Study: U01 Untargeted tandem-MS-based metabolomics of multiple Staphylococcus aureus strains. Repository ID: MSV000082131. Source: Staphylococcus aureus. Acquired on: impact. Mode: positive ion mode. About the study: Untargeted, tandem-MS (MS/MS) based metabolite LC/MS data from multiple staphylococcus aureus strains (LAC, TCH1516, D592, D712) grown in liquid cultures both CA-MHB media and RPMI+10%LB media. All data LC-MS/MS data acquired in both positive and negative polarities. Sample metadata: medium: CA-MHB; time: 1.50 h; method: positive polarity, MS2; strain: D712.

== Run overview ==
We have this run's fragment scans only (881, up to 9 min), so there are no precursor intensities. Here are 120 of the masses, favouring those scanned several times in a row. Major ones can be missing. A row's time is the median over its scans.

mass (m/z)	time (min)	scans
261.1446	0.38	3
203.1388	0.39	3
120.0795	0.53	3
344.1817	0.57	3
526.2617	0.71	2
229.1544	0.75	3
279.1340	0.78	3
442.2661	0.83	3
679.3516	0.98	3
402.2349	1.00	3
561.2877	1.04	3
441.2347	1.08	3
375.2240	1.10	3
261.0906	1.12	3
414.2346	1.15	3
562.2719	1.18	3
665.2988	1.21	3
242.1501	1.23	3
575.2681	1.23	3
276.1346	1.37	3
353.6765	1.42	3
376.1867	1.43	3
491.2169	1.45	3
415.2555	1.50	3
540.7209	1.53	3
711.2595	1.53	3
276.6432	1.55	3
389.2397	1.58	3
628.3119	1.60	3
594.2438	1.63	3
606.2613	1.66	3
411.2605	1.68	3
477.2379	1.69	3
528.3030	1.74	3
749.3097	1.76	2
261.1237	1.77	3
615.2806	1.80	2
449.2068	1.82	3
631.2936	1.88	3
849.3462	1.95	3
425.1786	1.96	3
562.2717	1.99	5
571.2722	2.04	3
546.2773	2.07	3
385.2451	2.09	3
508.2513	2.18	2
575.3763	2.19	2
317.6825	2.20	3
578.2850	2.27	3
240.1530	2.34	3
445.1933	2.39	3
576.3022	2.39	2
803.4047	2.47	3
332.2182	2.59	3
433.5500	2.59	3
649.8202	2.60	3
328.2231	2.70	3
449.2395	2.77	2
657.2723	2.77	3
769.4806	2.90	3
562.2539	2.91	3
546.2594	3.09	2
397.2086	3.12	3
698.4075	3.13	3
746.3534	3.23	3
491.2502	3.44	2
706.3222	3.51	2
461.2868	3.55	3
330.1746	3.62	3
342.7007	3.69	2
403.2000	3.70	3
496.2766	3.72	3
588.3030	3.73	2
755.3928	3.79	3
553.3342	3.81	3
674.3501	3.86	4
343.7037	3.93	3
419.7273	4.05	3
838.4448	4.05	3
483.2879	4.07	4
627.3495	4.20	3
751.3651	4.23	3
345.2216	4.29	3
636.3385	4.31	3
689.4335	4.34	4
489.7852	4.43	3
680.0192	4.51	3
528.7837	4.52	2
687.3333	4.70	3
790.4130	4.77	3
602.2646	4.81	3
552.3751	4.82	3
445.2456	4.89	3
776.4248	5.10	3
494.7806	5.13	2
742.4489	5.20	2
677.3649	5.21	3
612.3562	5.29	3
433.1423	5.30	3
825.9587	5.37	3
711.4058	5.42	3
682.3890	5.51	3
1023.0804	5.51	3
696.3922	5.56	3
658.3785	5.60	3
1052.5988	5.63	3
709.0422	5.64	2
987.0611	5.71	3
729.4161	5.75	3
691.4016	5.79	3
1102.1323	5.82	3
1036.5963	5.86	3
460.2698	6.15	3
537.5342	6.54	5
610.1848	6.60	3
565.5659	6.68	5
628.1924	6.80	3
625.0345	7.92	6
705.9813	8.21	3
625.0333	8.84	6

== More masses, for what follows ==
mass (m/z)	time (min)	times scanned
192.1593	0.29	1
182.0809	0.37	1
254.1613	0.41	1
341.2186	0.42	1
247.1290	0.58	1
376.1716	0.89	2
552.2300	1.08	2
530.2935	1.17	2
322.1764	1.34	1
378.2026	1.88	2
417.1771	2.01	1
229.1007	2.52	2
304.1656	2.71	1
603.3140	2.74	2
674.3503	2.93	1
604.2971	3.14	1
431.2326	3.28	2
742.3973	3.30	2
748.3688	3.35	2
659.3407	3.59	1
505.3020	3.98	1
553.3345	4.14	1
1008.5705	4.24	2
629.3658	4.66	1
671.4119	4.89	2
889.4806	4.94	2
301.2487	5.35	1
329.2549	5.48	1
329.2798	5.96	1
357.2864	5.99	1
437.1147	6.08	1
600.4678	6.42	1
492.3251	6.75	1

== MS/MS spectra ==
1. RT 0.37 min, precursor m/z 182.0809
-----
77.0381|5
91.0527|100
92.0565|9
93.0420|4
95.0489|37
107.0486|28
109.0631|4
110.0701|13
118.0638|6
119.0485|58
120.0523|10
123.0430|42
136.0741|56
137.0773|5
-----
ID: Tyrosine, C9H11NO3, [M+H]+, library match (level 2). SMILES NC(Cc1ccc(O)cc1)C(=O)O.
Annotated peaks:
  77.0381 = C6H5+ phenyl
  91.0527 = C7H7+ benzyl/tropylium
  95.0489 = C6H7O+ from *c1ccc(O)cc1
  107.0486 = C7H7O+ hydroxybenzyl
  109.0631 = C7H9O+ from *Cc1ccc(O)cc1
  119.0485 = C8H7O+ (loss of CH5NO2)
  123.0430 = C7H7O2+ (loss of C2H5NO)
  136.0741 = C8H10NO+ tyrosine immonium

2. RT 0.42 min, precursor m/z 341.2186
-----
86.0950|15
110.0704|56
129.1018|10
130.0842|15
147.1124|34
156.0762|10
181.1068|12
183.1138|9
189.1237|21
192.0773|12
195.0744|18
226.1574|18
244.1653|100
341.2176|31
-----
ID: Likely prolylprolyllysine, NCCCCC(NC(=O)C1CCCN1C(=O)C1CCCN1)C(=O)O or a close isomer (C16H28N4O4, [M+H]+).
Annotated peaks:
  86.0950 = C5H12N+
  110.0704 = C5H8N3+
  129.1018 = C6H13N2O+
  147.1124 = C6H15N2O2+
  156.0762 = C6H10N3O2+
  181.1068 = C8H13N4O+
  189.1237 = C8H17N2O3+
  195.0744 = C9H11N2O3+
  244.1653 = C11H22N3O3+ (loss of C5H7NO)
  341.2176 = C16H29N4O4+ precursor
Ranked candidates for C16H28N4O4 [M+H]+:
  prolylprolyllysine, NCCCCC(NC(=O)C1CCCN1C(=O)C1CCCN1)C(=O)O (0.24)
  none of these (0.76)

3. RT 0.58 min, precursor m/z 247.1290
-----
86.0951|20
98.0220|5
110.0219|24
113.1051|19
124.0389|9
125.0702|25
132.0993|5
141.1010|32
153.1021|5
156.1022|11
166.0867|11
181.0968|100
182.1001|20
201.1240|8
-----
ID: Tentatively aspartylleucine, CC(C)CC(NC(=O)C(N)CC(=O)O)C(=O)O or a related isomer (C10H18N2O5, [M+H]+). Likely class: Carboxylic acids and derivatives.
Annotated peaks:
  86.0951 = C5H12N+
  98.0220 = C4H4NO2+
  110.0219 = C5H4NO2+
  124.0389 = C6H6NO2+
  125.0702 = C6H9N2O+
  141.1010 = C7H13N2O+
  153.1021 = C8H13N2O+ (loss of C2H6O4)
  156.1022 = C8H14NO2+ (loss of C2H5NO3)
  166.0867 = C9H12NO2+
  181.0968 = C9H13N2O2+
  201.1240 = C9H17N2O3+ (loss of CH2O2)

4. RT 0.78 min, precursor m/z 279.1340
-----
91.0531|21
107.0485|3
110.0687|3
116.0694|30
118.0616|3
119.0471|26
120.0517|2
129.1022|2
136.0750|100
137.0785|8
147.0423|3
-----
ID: Level 3: C14H18N2O4 | [M+H]+ | tyrosyl-proline or isomer | NC(Cc1ccc(O)cc1)C(=O)N1CCCC1C(=O)O. Compound class: Organic acids and derivatives / Carboxylic acids and derivatives.
Annotated peaks:
  91.0531 = C7H7+
  116.0694 = C5H10NO2+
  136.0750 = C8H10NO+
  147.0423 = C9H7O2+

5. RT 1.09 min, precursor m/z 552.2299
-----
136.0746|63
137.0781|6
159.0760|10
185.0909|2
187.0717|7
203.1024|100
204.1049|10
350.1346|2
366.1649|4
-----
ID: Tentatively CC(NC(=O)C(N)CC(=O)O)C(=O)NC(Cc1ccc(O)cc1)C(=O)N1CCCC1C(=O)NC(CO)C(=O)O or a related isomer (C24H33N5O10, [M+H]+).
Annotated peaks:
  136.0746 = C8H10NO+
  159.0760 = C6H11N2O3+
  187.0717 = C7H11N2O4+
  203.1024 = C8H15N2O4+

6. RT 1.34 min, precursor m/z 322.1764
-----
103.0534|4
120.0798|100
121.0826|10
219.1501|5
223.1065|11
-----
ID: Likely Val-Phe-Gly, CC(C)C(N)C(=O)NC(Cc1ccccc1)C(=O)NCC(=O)O or a close isomer (C16H23N3O4, [M+H]+). Likely class: Polypeptides.
Annotated peaks:
  103.0534 = C8H7+
  120.0798 = C8H10N+
  223.1065 = C11H15N2O3+ (loss of C5H9NO)

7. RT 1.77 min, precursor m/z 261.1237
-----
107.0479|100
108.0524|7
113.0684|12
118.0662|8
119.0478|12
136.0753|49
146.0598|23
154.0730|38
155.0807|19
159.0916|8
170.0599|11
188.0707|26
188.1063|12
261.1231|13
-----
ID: Formula C14H16N2O3, ion [M+H]+. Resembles cyclo(tyrosyl-prolyl) (O=C1NC(Cc2ccc(O)cc2)C(=O)N2CCCC12) but not peak for peak; possibly an isomer. (Organic acids and derivatives > Carboxylic acids and derivatives).
Annotated peaks:
  107.0479 = C7H7O+
  119.0478 = C8H7O+
  136.0753 = C8H10NO+
  155.0807 = C7H11N2O2+
  188.1063 = C12H14NO+ (loss of C2H3NO2)
  261.1231 = C14H17N2O3+ precursor

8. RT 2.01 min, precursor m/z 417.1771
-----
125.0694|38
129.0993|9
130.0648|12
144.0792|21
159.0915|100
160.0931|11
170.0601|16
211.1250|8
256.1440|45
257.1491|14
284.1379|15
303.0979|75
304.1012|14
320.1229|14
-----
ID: Likely O=C(O)CC(NC(=O)C(Cc1c[nH]c2ccccc12)NC(=O)C1CCCN1)C(=O)O or a close isomer (C20H24N4O6, [M+H]+).
Annotated peaks:
  125.0694 = C6H9N2O+
  130.0648 = C9H8N+
  144.0792 = C10H10N+
  159.0915 = C10H11N2+
  170.0601 = C11H8NO+
  256.1440 = C15H18N3O+
  284.1379 = C16H18N3O2+
  303.0979 = C15H15N2O5+
  320.1229 = C15H18N3O5+ (loss of C5H7NO)

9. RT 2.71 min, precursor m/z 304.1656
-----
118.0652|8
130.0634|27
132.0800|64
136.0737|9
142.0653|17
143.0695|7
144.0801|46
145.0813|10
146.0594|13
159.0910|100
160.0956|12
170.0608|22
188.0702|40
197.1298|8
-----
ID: Likely tryptophylvaline, CC(C)C(NC(=O)C(N)Cc1c[nH]c2ccccc12)C(=O)O or a close isomer (C16H21N3O3, [M+H]+).
Annotated peaks:
  118.0652 = C8H8N+
  130.0634 = C9H8N+
  132.0800 = C9H10N+
  136.0737 = C8H10NO+
  142.0653 = C10H8N+
  144.0801 = C10H10N+
  146.0594 = C9H8NO+
  159.0910 = C10H11N2+
  188.0702 = C11H10NO2+
  197.1298 = C15H17+

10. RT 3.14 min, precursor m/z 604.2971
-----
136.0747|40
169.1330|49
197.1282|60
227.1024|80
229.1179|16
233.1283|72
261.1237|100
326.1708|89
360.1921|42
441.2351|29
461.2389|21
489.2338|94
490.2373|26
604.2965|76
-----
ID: Likely beta-casochemotide-1, CC(C)C(NC(=O)C1CCCN1C(=O)C(N)Cc1ccc(O)cc1)C(=O)NC(CCC(=O)O)C(=O)N1CCCC1C(=O)O or a close isomer (C29H41N5O9, [M+H]+). Likely class: Polypeptides.
Annotated peaks:
  136.0747 = C8H10NO+
  169.1330 = C9H17N2O+
  197.1282 = C10H17N2O2+
  227.1024 = C10H15N2O4+
  229.1179 = C10H17N2O4+
  233.1283 = C13H17N2O2+
  261.1237 = C14H17N2O3+
  489.2338 = C24H33N4O7+
  604.2965 = C29H42N5O9+ precursor

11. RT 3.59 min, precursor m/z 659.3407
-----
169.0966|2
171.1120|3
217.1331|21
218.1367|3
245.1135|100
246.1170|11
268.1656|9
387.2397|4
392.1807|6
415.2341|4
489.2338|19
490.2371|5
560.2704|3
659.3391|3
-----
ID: Likely CC(NC(=O)C(N)C(C)C)C(=O)N1CCCC1C(=O)NC(Cc1ccccc1)C(=O)N1CCCC1C(=O)NC(CCC(=O)O)C(=O)O or a close isomer (C32H46N6O9, [M+H]+). Likely class: Carboxylic acids and derivatives.
Annotated peaks:
  217.1331 = C13H17N2O+
  659.3391 = C32H47N6O9+ precursor

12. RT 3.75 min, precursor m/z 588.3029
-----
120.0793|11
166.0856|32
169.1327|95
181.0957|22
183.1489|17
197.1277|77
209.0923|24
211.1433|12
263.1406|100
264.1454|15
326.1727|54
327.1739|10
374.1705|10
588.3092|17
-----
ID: Likely CC(C)C(NC(=O)C1CCCN1)C(=O)NC(CCC(=O)O)C(=O)N1CCCC1C(=O)NC(Cc1ccccc1)C(=O)O or a close isomer (C29H41N5O8, [M+H]+). Likely class: Polypeptides.
Annotated peaks:
  120.0793 = C8H10N+
  166.0856 = C9H12NO2+
  169.1327 = C9H17N2O+
  181.0957 = C9H13N2O2+
  183.1489 = C10H19N2O+
  197.1277 = C10H17N2O2+
  209.0923 = C10H13N2O3+
  211.1433 = C11H19N2O2+
  263.1406 = C19H19O+
  326.1727 = C20H24NO3+
  374.1705 = C19H24N3O5+

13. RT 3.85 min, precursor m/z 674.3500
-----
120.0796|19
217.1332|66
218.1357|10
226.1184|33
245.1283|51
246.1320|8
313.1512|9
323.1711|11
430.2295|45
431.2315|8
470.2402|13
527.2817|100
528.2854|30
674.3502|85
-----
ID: Likely CC(C)C(NC(=O)C(CO)NC(=O)C(CCC(N)=O)NC(=O)C1CCCN1C(=O)C1CCCN1C(=O)C(N)Cc1ccccc1)C(=O)O or a close isomer (C32H47N7O9, [M+H]+). Likely class: Polypeptides.
Annotated peaks:
  120.0796 = C8H10N+
  217.1332 = C13H17N2O+
  226.1184 = C10H16N3O3+
  245.1283 = C14H17N2O2+
  674.3502 = C32H48N7O9+ precursor

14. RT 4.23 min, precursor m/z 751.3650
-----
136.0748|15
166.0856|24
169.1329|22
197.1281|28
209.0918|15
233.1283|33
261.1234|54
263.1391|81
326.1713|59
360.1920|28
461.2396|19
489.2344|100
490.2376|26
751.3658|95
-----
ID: Likely CC(C)C(NC(=O)C1CCCN1C(=O)C(N)Cc1ccc(O)cc1)C(=O)NC(CCC(=O)O)C(=O)N1CCCC1C(=O)NC(Cc1ccccc1)C(=O)O or a close isomer (C38H50N6O10, [M+H]+). Likely class: Carboxylic acids and derivatives.
Annotated peaks:
  136.0748 = C8H10NO+
  166.0856 = C9H12NO2+
  169.1329 = C9H17N2O+
  197.1281 = C10H17N2O2+
  209.0918 = C10H13N2O3+
  233.1283 = C13H17N2O2+
  261.1234 = C14H17N2O3+
  263.1391 = C14H19N2O3+
  751.3658 = C38H51N6O10+ precursor

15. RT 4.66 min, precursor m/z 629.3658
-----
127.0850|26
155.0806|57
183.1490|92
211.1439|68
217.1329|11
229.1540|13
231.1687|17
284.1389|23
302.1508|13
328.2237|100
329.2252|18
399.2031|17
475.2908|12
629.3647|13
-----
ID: Tentatively CCC(C)C(NC(=O)C1CCCN1C(=O)C(Cc1ccccc1)NC(=O)C1CCCN1C(=O)CN)C(=O)NC(C(=O)O)C(C)C or a related isomer (C32H48N6O7, [M+H]+). Likely class: Polypeptides.
Annotated peaks:
  127.0850 = C6H11N2O+
  155.0806 = C7H11N2O2+
  183.1490 = C10H19N2O+
  211.1439 = C11H19N2O2+
  217.1329 = C13H17N2O+
  229.1540 = C11H21N2O3+
  231.1687 = C11H23N2O3+
  284.1389 = C16H18N3O2+
  399.2031 = C21H27N4O4+
  629.3647 = C32H49N6O7+ precursor
Ranked candidates for C32H48N6O7 [M+H]+:
  CCC(C)C(NC(=O)C1CCCN1C(=O)C(Cc1ccccc1)NC(=O)C1CCCN1C(=O)CN)C(=O)NC(C(=O)O)C(C)C (0.42)
  CC(C)CC(NC(=O)C1CCCN1C(=O)C(Cc1ccccc1)NC(=O)C1CCCN1C(=O)CN)C(=O)NC(C(=O)O)C(C)C (in silico) (0.07)
  none of these (0.51)

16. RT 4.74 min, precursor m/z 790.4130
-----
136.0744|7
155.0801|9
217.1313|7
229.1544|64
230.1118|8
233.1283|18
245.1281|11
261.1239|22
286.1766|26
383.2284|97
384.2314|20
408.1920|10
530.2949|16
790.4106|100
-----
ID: Likely CCC(C)C(NC(=O)C1CCCN1C(=O)CNC(=O)C1CCCN1C(=O)C(Cc1ccccc1)NC(=O)C1CCCN1C(=O)C(N)Cc1ccc(O)cc1)C(=O)O or a close isomer (C41H55N7O9, [M+H]+).
Annotated peaks:
  136.0744 = C8H10NO+
  155.0801 = C7H11N2O2+
  229.1544 = C11H21N2O3+
  233.1283 = C13H17N2O2+
  245.1281 = C14H17N2O2+
  790.4106 = C41H56N7O9+ precursor

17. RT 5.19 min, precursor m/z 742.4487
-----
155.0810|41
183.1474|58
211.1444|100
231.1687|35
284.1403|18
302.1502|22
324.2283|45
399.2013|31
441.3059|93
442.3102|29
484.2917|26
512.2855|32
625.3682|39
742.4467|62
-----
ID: Tentatively CCC(C)C(NC(=O)C(NC(=O)C1CCCN1C(=O)C(Cc1ccccc1)NC(=O)C1CCCN1C(=O)CN)C(C)CC)C(=O)NC(C(=O)O)C(C)C or a related isomer (C38H59N7O8, [M+H]+). Likely class: Polypeptides.
Annotated peaks:
  155.0810 = C7H11N2O2+
  183.1474 = C10H19N2O+
  211.1444 = C11H19N2O2+
  231.1687 = C11H23N2O3+
  512.2855 = C27H38N5O5+
  742.4467 = C38H60N7O8+ precursor
Ranked candidates for C38H59N7O8 [M+H]+:
  CCC(C)C(NC(=O)C(NC(=O)C1CCCN1C(=O)C(Cc1ccccc1)NC(=O)C1CCCN1C(=O)CN)C(C)CC)C(=O)NC(C(=O)O)C(C)C (0.42)
  CCC(C)C(NC(=O)C1CCCN1C(=O)C(Cc1ccccc1)NC(=O)C1CCCN1C(=O)CN)C(=O)NC(CC(C)C)C(=O)NC(C(=O)O)C(C)C (0.12)
  none of these (0.46)

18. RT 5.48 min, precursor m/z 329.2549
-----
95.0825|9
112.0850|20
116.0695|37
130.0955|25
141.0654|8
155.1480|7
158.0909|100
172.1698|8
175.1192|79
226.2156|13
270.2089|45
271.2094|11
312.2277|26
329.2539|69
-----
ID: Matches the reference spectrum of C10:0 N-Acyl Arginine. Formula C16H32N4O3, ion [M+H]+, structure CCCCCCCCCC(=O)NC(CCCN=C(N)N)C(=O)O.
Annotated peaks:
  112.0850 = C5H10N3+
  116.0695 = C5H10NO2+
  130.0955 = C5H12N3O+
  141.0654 = C6H9N2O2+
  158.0909 = C6H12N3O2+ from *C(CCCN=C(N)N)C(=O)O
  172.1698 = C10H22NO+ from *NC(=O)CCCCCCCCC
  226.2156 = C14H28NO+
  312.2277 = C16H30N3O3+ (loss of NH3)
  329.2539 = C16H33N4O3+ precursor

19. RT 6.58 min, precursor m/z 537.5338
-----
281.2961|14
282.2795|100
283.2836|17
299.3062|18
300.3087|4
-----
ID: Tentatively N-[2-(hexadecanoylamino)ethyl]hexadecanamide, CCCCCCCCCCCCCCCC(=O)NCCNC(=O)CCCCCCCCCCCCCCC or a related isomer (C34H68N2O2, [M+H]+). Likely class: Fatty Acyls.
Annotated peaks:
  281.2961 = C18H37N2+
  282.2795 = C18H36NO+
  299.3062 = C18H39N2O+

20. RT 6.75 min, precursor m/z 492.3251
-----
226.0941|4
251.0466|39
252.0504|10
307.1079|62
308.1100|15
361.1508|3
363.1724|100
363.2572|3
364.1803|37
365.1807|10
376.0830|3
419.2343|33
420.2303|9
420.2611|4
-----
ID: Tentatively bis(2,4-ditert-butylphenyl) hydrogen phosphate, CC(C)(C)c1ccc(OP(=O)(O)Oc2ccc(C(C)(C)C)cc2C(C)(C)C)c(C(C)(C)C)c1 (C28H43O4P, [M+NH4]+).
Annotated peaks:
  307.1079 = C16H20O4P+
  363.1724 = C20H28O4P+
  419.2343 = C24H36O4P+ (loss of C4H11N)
  420.2303 = C23H35NO4P+ (loss of C5H12)
  420.2611 = C24H39NO3P+ (loss of C4H8O)
Ranked candidates for C28H43O4P [M+NH4]+:
  bis(2,4-ditert-butylphenyl) hydrogen phosphate, CC(C)(C)c1ccc(OP(=O)(O)Oc2ccc(C(C)(C)C)cc2C(C)(C)C)c(C(C)(C)C)c1 (0.63)
  bis(2,6-ditert-butylphenyl) hydrogen phosphate, CC(C)(C)c1cccc(C(C)(C)C)c1OP(=O)(O)Oc1c(C(C)(C)C)cccc1C(C)(C)C (0.04)
  bis(3,5-ditert-butylphenyl) hydrogen phosphate, CC(C)(C)c1cc(OP(=O)(O)Oc2cc(C(C)(C)C)cc(C(C)(C)C)c2)cc(C(C)(C)C)c1 (0.03)
  none of these (0.30)

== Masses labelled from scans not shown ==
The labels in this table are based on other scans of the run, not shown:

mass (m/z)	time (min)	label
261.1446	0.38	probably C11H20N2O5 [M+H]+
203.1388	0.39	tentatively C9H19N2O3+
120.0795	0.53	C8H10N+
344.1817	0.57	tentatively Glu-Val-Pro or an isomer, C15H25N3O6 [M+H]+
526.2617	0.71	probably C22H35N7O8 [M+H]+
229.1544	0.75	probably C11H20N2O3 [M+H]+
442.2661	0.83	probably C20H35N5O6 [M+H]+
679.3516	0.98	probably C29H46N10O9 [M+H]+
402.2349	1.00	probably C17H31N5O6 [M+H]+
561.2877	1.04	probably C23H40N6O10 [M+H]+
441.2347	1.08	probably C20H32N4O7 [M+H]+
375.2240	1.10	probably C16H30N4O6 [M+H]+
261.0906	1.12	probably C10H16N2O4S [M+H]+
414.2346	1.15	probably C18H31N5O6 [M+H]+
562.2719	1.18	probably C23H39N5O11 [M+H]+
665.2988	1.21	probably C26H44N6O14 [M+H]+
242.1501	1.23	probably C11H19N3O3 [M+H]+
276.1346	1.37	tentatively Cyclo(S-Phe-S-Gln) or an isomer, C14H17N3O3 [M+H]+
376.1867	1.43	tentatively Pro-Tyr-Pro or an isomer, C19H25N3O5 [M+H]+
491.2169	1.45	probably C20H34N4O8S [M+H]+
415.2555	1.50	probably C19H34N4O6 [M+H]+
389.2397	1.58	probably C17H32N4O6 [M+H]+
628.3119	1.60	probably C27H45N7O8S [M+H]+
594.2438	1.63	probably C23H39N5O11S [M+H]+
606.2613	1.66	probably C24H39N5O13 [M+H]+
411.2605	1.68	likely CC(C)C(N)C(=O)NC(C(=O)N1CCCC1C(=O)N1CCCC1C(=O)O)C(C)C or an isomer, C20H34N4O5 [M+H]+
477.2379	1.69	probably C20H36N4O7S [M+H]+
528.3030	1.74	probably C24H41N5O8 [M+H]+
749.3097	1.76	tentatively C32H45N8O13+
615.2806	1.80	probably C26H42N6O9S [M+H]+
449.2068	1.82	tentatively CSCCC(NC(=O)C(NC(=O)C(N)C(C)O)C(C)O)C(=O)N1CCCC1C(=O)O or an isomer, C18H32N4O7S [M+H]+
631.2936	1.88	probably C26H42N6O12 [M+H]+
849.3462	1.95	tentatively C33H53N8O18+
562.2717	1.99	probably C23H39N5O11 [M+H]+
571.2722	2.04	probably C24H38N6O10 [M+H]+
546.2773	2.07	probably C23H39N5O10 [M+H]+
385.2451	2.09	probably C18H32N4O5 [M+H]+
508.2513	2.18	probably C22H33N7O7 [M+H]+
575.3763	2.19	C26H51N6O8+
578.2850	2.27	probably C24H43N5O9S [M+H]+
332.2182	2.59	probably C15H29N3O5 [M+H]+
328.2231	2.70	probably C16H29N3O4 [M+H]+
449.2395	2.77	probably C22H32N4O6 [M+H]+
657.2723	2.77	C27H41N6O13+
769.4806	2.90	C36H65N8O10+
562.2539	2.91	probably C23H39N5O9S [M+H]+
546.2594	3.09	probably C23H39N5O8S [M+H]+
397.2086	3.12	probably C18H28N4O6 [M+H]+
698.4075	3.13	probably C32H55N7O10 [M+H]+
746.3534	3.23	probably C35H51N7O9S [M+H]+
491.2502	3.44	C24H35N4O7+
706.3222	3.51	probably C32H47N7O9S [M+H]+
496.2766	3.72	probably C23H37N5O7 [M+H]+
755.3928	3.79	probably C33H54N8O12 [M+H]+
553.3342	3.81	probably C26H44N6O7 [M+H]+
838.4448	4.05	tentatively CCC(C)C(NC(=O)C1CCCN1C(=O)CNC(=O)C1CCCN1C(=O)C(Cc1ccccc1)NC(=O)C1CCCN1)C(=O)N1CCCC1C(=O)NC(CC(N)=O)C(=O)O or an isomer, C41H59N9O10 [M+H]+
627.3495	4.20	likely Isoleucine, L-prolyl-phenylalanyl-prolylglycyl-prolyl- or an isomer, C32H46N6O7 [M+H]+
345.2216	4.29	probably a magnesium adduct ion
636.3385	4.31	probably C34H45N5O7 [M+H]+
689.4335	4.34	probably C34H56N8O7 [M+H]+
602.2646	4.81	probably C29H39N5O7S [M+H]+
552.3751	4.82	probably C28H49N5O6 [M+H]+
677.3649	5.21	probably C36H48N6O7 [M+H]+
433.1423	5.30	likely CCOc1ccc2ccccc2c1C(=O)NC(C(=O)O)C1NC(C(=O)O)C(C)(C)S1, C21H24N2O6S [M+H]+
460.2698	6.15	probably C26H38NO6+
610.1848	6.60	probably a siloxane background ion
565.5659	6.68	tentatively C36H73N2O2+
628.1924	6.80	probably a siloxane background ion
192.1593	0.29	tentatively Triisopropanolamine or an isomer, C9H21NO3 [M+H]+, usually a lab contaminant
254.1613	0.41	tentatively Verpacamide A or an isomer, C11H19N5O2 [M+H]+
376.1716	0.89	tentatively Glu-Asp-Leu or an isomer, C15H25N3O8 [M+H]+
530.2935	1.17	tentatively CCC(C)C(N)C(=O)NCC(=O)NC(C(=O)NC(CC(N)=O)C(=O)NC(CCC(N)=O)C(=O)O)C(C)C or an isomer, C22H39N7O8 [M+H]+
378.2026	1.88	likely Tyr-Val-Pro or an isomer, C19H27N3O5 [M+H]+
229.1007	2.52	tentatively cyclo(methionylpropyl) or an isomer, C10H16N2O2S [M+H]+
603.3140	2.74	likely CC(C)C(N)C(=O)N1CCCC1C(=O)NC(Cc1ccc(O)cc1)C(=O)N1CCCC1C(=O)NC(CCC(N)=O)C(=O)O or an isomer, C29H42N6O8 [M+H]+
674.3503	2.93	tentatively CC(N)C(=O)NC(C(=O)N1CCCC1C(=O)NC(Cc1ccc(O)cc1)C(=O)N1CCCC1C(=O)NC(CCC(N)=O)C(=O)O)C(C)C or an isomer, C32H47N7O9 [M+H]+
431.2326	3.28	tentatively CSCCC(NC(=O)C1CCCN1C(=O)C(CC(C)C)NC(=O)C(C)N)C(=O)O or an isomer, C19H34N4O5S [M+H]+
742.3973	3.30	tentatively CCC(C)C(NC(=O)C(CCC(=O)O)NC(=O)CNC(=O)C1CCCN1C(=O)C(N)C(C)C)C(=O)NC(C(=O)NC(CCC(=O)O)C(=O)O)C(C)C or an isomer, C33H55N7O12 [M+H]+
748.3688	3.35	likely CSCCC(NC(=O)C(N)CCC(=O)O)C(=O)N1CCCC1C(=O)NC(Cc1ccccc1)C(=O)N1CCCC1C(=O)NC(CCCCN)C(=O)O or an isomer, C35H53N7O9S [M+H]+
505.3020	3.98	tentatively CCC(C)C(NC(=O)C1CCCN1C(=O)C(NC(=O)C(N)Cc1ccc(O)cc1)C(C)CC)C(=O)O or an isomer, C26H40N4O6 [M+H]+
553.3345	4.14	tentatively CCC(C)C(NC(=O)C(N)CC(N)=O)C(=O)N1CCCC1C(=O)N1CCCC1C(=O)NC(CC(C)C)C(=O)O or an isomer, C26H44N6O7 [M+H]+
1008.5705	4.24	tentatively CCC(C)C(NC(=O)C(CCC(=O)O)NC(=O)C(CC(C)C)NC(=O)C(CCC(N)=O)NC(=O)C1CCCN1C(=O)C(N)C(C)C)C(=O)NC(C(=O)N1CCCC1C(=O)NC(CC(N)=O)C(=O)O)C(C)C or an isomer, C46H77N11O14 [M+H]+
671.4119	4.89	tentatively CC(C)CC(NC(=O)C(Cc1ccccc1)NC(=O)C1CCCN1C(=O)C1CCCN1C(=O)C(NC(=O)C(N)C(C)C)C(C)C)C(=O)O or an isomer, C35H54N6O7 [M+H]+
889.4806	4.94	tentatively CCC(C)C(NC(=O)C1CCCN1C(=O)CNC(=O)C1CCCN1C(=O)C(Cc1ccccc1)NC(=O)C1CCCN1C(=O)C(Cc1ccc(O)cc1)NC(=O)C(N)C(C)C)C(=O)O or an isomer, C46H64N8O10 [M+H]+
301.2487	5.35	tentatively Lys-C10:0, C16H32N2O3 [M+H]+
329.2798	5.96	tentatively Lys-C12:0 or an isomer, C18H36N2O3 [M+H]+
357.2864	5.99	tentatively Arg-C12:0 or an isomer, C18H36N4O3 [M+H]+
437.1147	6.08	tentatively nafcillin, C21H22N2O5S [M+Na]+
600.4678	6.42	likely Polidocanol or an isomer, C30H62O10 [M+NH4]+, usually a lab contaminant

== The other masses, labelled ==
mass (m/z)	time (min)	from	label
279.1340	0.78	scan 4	tentatively tyrosyl-proline or an isomer, C14H18N2O4 [M+H]+
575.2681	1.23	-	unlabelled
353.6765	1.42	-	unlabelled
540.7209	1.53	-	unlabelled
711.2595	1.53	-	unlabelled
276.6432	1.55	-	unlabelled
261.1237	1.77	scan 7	tentatively cyclo(tyrosyl-prolyl) or an isomer, C14H16N2O3 [M+H]+
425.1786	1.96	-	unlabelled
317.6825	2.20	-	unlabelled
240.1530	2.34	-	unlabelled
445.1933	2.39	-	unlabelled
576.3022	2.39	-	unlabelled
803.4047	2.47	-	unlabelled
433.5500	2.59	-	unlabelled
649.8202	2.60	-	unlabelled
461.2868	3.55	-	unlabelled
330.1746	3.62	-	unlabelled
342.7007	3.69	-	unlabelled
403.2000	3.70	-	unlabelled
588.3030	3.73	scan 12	likely CC(C)C(NC(=O)C1CCCN1)C(=O)NC(CCC(=O)O)C(=O)N1CCCC1C(=O)NC(Cc1ccccc1)C(=O)O or an isomer, C29H41N5O8 [M+H]+
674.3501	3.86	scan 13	likely CC(C)C(NC(=O)C(CO)NC(=O)C(CCC(N)=O)NC(=O)C1CCCN1C(=O)C1CCCN1C(=O)C(N)Cc1ccccc1)C(=O)O or an isomer, C32H47N7O9 [M+H]+
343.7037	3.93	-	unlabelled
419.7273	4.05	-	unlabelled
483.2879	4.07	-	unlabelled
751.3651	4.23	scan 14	likely CC(C)C(NC(=O)C1CCCN1C(=O)C(N)Cc1ccc(O)cc1)C(=O)NC(CCC(=O)O)C(=O)N1CCCC1C(=O)NC(Cc1ccccc1)C(=O)O or an isomer, C38H50N6O10 [M+H]+
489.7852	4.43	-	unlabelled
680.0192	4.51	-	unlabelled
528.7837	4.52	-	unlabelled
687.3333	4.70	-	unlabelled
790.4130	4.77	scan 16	likely CCC(C)C(NC(=O)C1CCCN1C(=O)CNC(=O)C1CCCN1C(=O)C(Cc1ccccc1)NC(=O)C1CCCN1C(=O)C(N)Cc1ccc(O)cc1)C(=O)O or an isomer, C41H55N7O9 [M+H]+
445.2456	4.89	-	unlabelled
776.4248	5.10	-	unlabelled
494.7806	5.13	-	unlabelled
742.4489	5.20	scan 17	tentatively CCC(C)C(NC(=O)C(NC(=O)C1CCCN1C(=O)C(Cc1ccccc1)NC(=O)C1CCCN1C(=O)CN)C(C)CC)C(=O)NC(C(=O)O)C(C)C or an isomer, C38H59N7O8 [M+H]+
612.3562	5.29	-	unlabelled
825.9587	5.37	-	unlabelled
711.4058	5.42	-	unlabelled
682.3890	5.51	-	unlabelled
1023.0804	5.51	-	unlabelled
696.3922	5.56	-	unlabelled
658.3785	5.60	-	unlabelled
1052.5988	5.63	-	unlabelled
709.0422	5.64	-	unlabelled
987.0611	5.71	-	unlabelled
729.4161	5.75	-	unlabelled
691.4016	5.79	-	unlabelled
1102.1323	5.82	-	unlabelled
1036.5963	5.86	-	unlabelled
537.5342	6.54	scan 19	tentatively N-[2-(hexadecanoylamino)ethyl]hexadecanamide or an isomer, C34H68N2O2 [M+H]+, usually a lab contaminant
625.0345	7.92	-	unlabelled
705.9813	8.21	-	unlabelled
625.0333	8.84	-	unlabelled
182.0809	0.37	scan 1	putatively Tyrosine, C9H11NO3 [M+H]+
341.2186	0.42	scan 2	likely prolylprolyllysine or an isomer, C16H28N4O4 [M+H]+
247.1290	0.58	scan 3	tentatively aspartylleucine or an isomer, C10H18N2O5 [M+H]+
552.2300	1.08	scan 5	tentatively CC(NC(=O)C(N)CC(=O)O)C(=O)NC(Cc1ccc(O)cc1)C(=O)N1CCCC1C(=O)NC(CO)C(=O)O or an isomer, C24H33N5O10 [M+H]+
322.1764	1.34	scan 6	likely Val-Phe-Gly or an isomer, C16H23N3O4 [M+H]+
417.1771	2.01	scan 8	likely O=C(O)CC(NC(=O)C(Cc1c[nH]c2ccccc12)NC(=O)C1CCCN1)C(=O)O or an isomer, C20H24N4O6 [M+H]+
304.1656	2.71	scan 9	likely tryptophylvaline or an isomer, C16H21N3O3 [M+H]+
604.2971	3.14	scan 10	likely beta-casochemotide-1 or an isomer, C29H41N5O9 [M+H]+
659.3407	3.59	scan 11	likely CC(NC(=O)C(N)C(C)C)C(=O)N1CCCC1C(=O)NC(Cc1ccccc1)C(=O)N1CCCC1C(=O)NC(CCC(=O)O)C(=O)O or an isomer, C32H46N6O9 [M+H]+
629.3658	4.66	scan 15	tentatively CCC(C)C(NC(=O)C1CCCN1C(=O)C(Cc1ccccc1)NC(=O)C1CCCN1C(=O)CN)C(=O)NC(C(=O)O)C(C)C or an isomer, C32H48N6O7 [M+H]+
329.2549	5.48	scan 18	putatively C10:0 N-Acyl Arginine, C16H32N4O3 [M+H]+
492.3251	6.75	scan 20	tentatively bis(2,4-ditert-butylphenyl) hydrogen phosphate, C28H43O4P [M+NH4]+, usually a lab contaminant

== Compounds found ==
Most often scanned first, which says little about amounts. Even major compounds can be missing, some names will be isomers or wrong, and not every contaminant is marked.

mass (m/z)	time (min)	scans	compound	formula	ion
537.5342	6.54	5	tentatively N-[2-(hexadecanoylamino)ethyl]hexadecanamide or an isomer, usually a lab contaminant	C34H68N2O2	[M+H]+
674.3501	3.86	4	likely CC(C)C(NC(=O)C(CO)NC(=O)C(CCC(N)=O)NC(=O)C1CCCN1C(=O)C1CCCN1C(=O)C(N)Cc1ccccc1)C(=O)O or an isomer	C32H47N7O9	[M+H]+
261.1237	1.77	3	tentatively cyclo(tyrosyl-prolyl) or an isomer	C14H16N2O3	[M+H]+
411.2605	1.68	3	likely CC(C)C(N)C(=O)NC(C(=O)N1CCCC1C(=O)N1CCCC1C(=O)O)C(C)C or an isomer	C20H34N4O5	[M+H]+
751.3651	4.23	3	likely CC(C)C(NC(=O)C1CCCN1C(=O)C(N)Cc1ccc(O)cc1)C(=O)NC(CCC(=O)O)C(=O)N1CCCC1C(=O)NC(Cc1ccccc1)C(=O)O or an isomer	C38H50N6O10	[M+H]+
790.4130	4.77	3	likely CCC(C)C(NC(=O)C1CCCN1C(=O)CNC(=O)C1CCCN1C(=O)C(Cc1ccccc1)NC(=O)C1CCCN1C(=O)C(N)Cc1ccc(O)cc1)C(=O)O or an isomer	C41H55N7O9	[M+H]+
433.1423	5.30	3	likely CCOc1ccc2ccccc2c1C(=O)NC(C(=O)O)C1NC(C(=O)O)C(C)(C)S1	C21H24N2O6S	[M+H]+
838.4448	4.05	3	tentatively CCC(C)C(NC(=O)C1CCCN1C(=O)CNC(=O)C1CCCN1C(=O)C(Cc1ccccc1)NC(=O)C1CCCN1)C(=O)N1CCCC1C(=O)NC(CC(N)=O)C(=O)O or an isomer	C41H59N9O10	[M+H]+
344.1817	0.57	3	tentatively Glu-Val-Pro or an isomer	C15H25N3O6	[M+H]+
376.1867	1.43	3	tentatively Pro-Tyr-Pro or an isomer	C19H25N3O5	[M+H]+
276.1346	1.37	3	tentatively Cyclo(S-Phe-S-Gln) or an isomer	C14H17N3O3	[M+H]+
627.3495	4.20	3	likely Isoleucine, L-prolyl-phenylalanyl-prolylglycyl-prolyl- or an isomer	C32H46N6O7	[M+H]+
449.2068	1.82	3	tentatively CSCCC(NC(=O)C(NC(=O)C(N)C(C)O)C(C)O)C(=O)N1CCCC1C(=O)O or an isomer	C18H32N4O7S	[M+H]+
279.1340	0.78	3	tentatively tyrosyl-proline or an isomer	C14H18N2O4	[M+H]+
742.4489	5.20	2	tentatively CCC(C)C(NC(=O)C(NC(=O)C1CCCN1C(=O)C(Cc1ccccc1)NC(=O)C1CCCN1C(=O)CN)C(C)CC)C(=O)NC(C(=O)O)C(C)C or an isomer	C38H59N7O8	[M+H]+
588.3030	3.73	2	likely CC(C)C(NC(=O)C1CCCN1)C(=O)NC(CCC(=O)O)C(=O)N1CCCC1C(=O)NC(Cc1ccccc1)C(=O)O or an isomer	C29H41N5O8	[M+H]+
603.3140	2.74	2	likely CC(C)C(N)C(=O)N1CCCC1C(=O)NC(Cc1ccc(O)cc1)C(=O)N1CCCC1C(=O)NC(CCC(N)=O)C(=O)O or an isomer	C29H42N6O8	[M+H]+
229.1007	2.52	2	tentatively cyclo(methionylpropyl) or an isomer	C10H16N2O2S	[M+H]+
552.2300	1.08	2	tentatively CC(NC(=O)C(N)CC(=O)O)C(=O)NC(Cc1ccc(O)cc1)C(=O)N1CCCC1C(=O)NC(CO)C(=O)O or an isomer	C24H33N5O10	[M+H]+
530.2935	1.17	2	tentatively CCC(C)C(N)C(=O)NCC(=O)NC(C(=O)NC(CC(N)=O)C(=O)NC(CCC(N)=O)C(=O)O)C(C)C or an isomer	C22H39N7O8	[M+H]+
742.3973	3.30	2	tentatively CCC(C)C(NC(=O)C(CCC(=O)O)NC(=O)CNC(=O)C1CCCN1C(=O)C(N)C(C)C)C(=O)NC(C(=O)NC(CCC(=O)O)C(=O)O)C(C)C or an isomer	C33H55N7O12	[M+H]+
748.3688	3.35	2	likely CSCCC(NC(=O)C(N)CCC(=O)O)C(=O)N1CCCC1C(=O)NC(Cc1ccccc1)C(=O)N1CCCC1C(=O)NC(CCCCN)C(=O)O or an isomer	C35H53N7O9S	[M+H]+
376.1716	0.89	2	tentatively Glu-Asp-Leu or an isomer	C15H25N3O8	[M+H]+
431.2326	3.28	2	tentatively CSCCC(NC(=O)C1CCCN1C(=O)C(CC(C)C)NC(=O)C(C)N)C(=O)O or an isomer	C19H34N4O5S	[M+H]+
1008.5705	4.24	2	tentatively CCC(C)C(NC(=O)C(CCC(=O)O)NC(=O)C(CC(C)C)NC(=O)C(CCC(N)=O)NC(=O)C1CCCN1C(=O)C(N)C(C)C)C(=O)NC(C(=O)N1CCCC1C(=O)NC(CC(N)=O)C(=O)O)C(C)C or an isomer	C46H77N11O14	[M+H]+
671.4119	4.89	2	tentatively CC(C)CC(NC(=O)C(Cc1ccccc1)NC(=O)C1CCCN1C(=O)C1CCCN1C(=O)C(NC(=O)C(N)C(C)C)C(C)C)C(=O)O or an isomer	C35H54N6O7	[M+H]+
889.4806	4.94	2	tentatively CCC(C)C(NC(=O)C1CCCN1C(=O)CNC(=O)C1CCCN1C(=O)C(Cc1ccccc1)NC(=O)C1CCCN1C(=O)C(Cc1ccc(O)cc1)NC(=O)C(N)C(C)C)C(=O)O or an isomer	C46H64N8O10	[M+H]+
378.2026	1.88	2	likely Tyr-Val-Pro or an isomer	C19H27N3O5	[M+H]+
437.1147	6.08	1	tentatively nafcillin	C21H22N2O5S	[M+Na]+
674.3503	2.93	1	tentatively CC(N)C(=O)NC(C(=O)N1CCCC1C(=O)NC(Cc1ccc(O)cc1)C(=O)N1CCCC1C(=O)NC(CCC(N)=O)C(=O)O)C(C)C or an isomer	C32H47N7O9	[M+H]+
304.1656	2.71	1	likely tryptophylvaline or an isomer	C16H21N3O3	[M+H]+
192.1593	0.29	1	tentatively Triisopropanolamine or an isomer, usually a lab contaminant	C9H21NO3	[M+H]+
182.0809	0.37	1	putatively Tyrosine	C9H11NO3	[M+H]+
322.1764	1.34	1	likely Val-Phe-Gly or an isomer	C16H23N3O4	[M+H]+
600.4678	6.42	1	likely Polidocanol or an isomer, usually a lab contaminant	C30H62O10	[M+NH4]+
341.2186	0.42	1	likely prolylprolyllysine or an isomer	C16H28N4O4	[M+H]+
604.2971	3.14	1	likely beta-casochemotide-1 or an isomer	C29H41N5O9	[M+H]+
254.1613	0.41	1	tentatively Verpacamide A or an isomer	C11H19N5O2	[M+H]+
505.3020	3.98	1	tentatively CCC(C)C(NC(=O)C1CCCN1C(=O)C(NC(=O)C(N)Cc1ccc(O)cc1)C(C)CC)C(=O)O or an isomer	C26H40N4O6	[M+H]+
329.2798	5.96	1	tentatively Lys-C12:0 or an isomer	C18H36N2O3	[M+H]+
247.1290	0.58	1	tentatively aspartylleucine or an isomer	C10H18N2O5	[M+H]+
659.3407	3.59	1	likely CC(NC(=O)C(N)C(C)C)C(=O)N1CCCC1C(=O)NC(Cc1ccccc1)C(=O)N1CCCC1C(=O)NC(CCC(=O)O)C(=O)O or an isomer	C32H46N6O9	[M+H]+
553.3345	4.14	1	tentatively CCC(C)C(NC(=O)C(N)CC(N)=O)C(=O)N1CCCC1C(=O)N1CCCC1C(=O)NC(CC(C)C)C(=O)O or an isomer	C26H44N6O7	[M+H]+
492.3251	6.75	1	tentatively bis(2,4-ditert-butylphenyl) hydrogen phosphate, usually a lab contaminant	C28H43O4P	[M+NH4]+
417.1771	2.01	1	likely O=C(O)CC(NC(=O)C(Cc1c[nH]c2ccccc12)NC(=O)C1CCCN1)C(=O)O or an isomer	C20H24N4O6	[M+H]+
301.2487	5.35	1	tentatively Lys-C10:0	C16H32N2O3	[M+H]+
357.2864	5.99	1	tentatively Arg-C12:0 or an isomer	C18H36N4O3	[M+H]+
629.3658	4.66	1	tentatively CCC(C)C(NC(=O)C1CCCN1C(=O)C(Cc1ccccc1)NC(=O)C1CCCN1C(=O)CN)C(=O)NC(C(=O)O)C(C)C or an isomer	C32H48N6O7	[M+H]+
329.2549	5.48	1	putatively C10:0 N-Acyl Arginine	C16H32N4O3	[M+H]+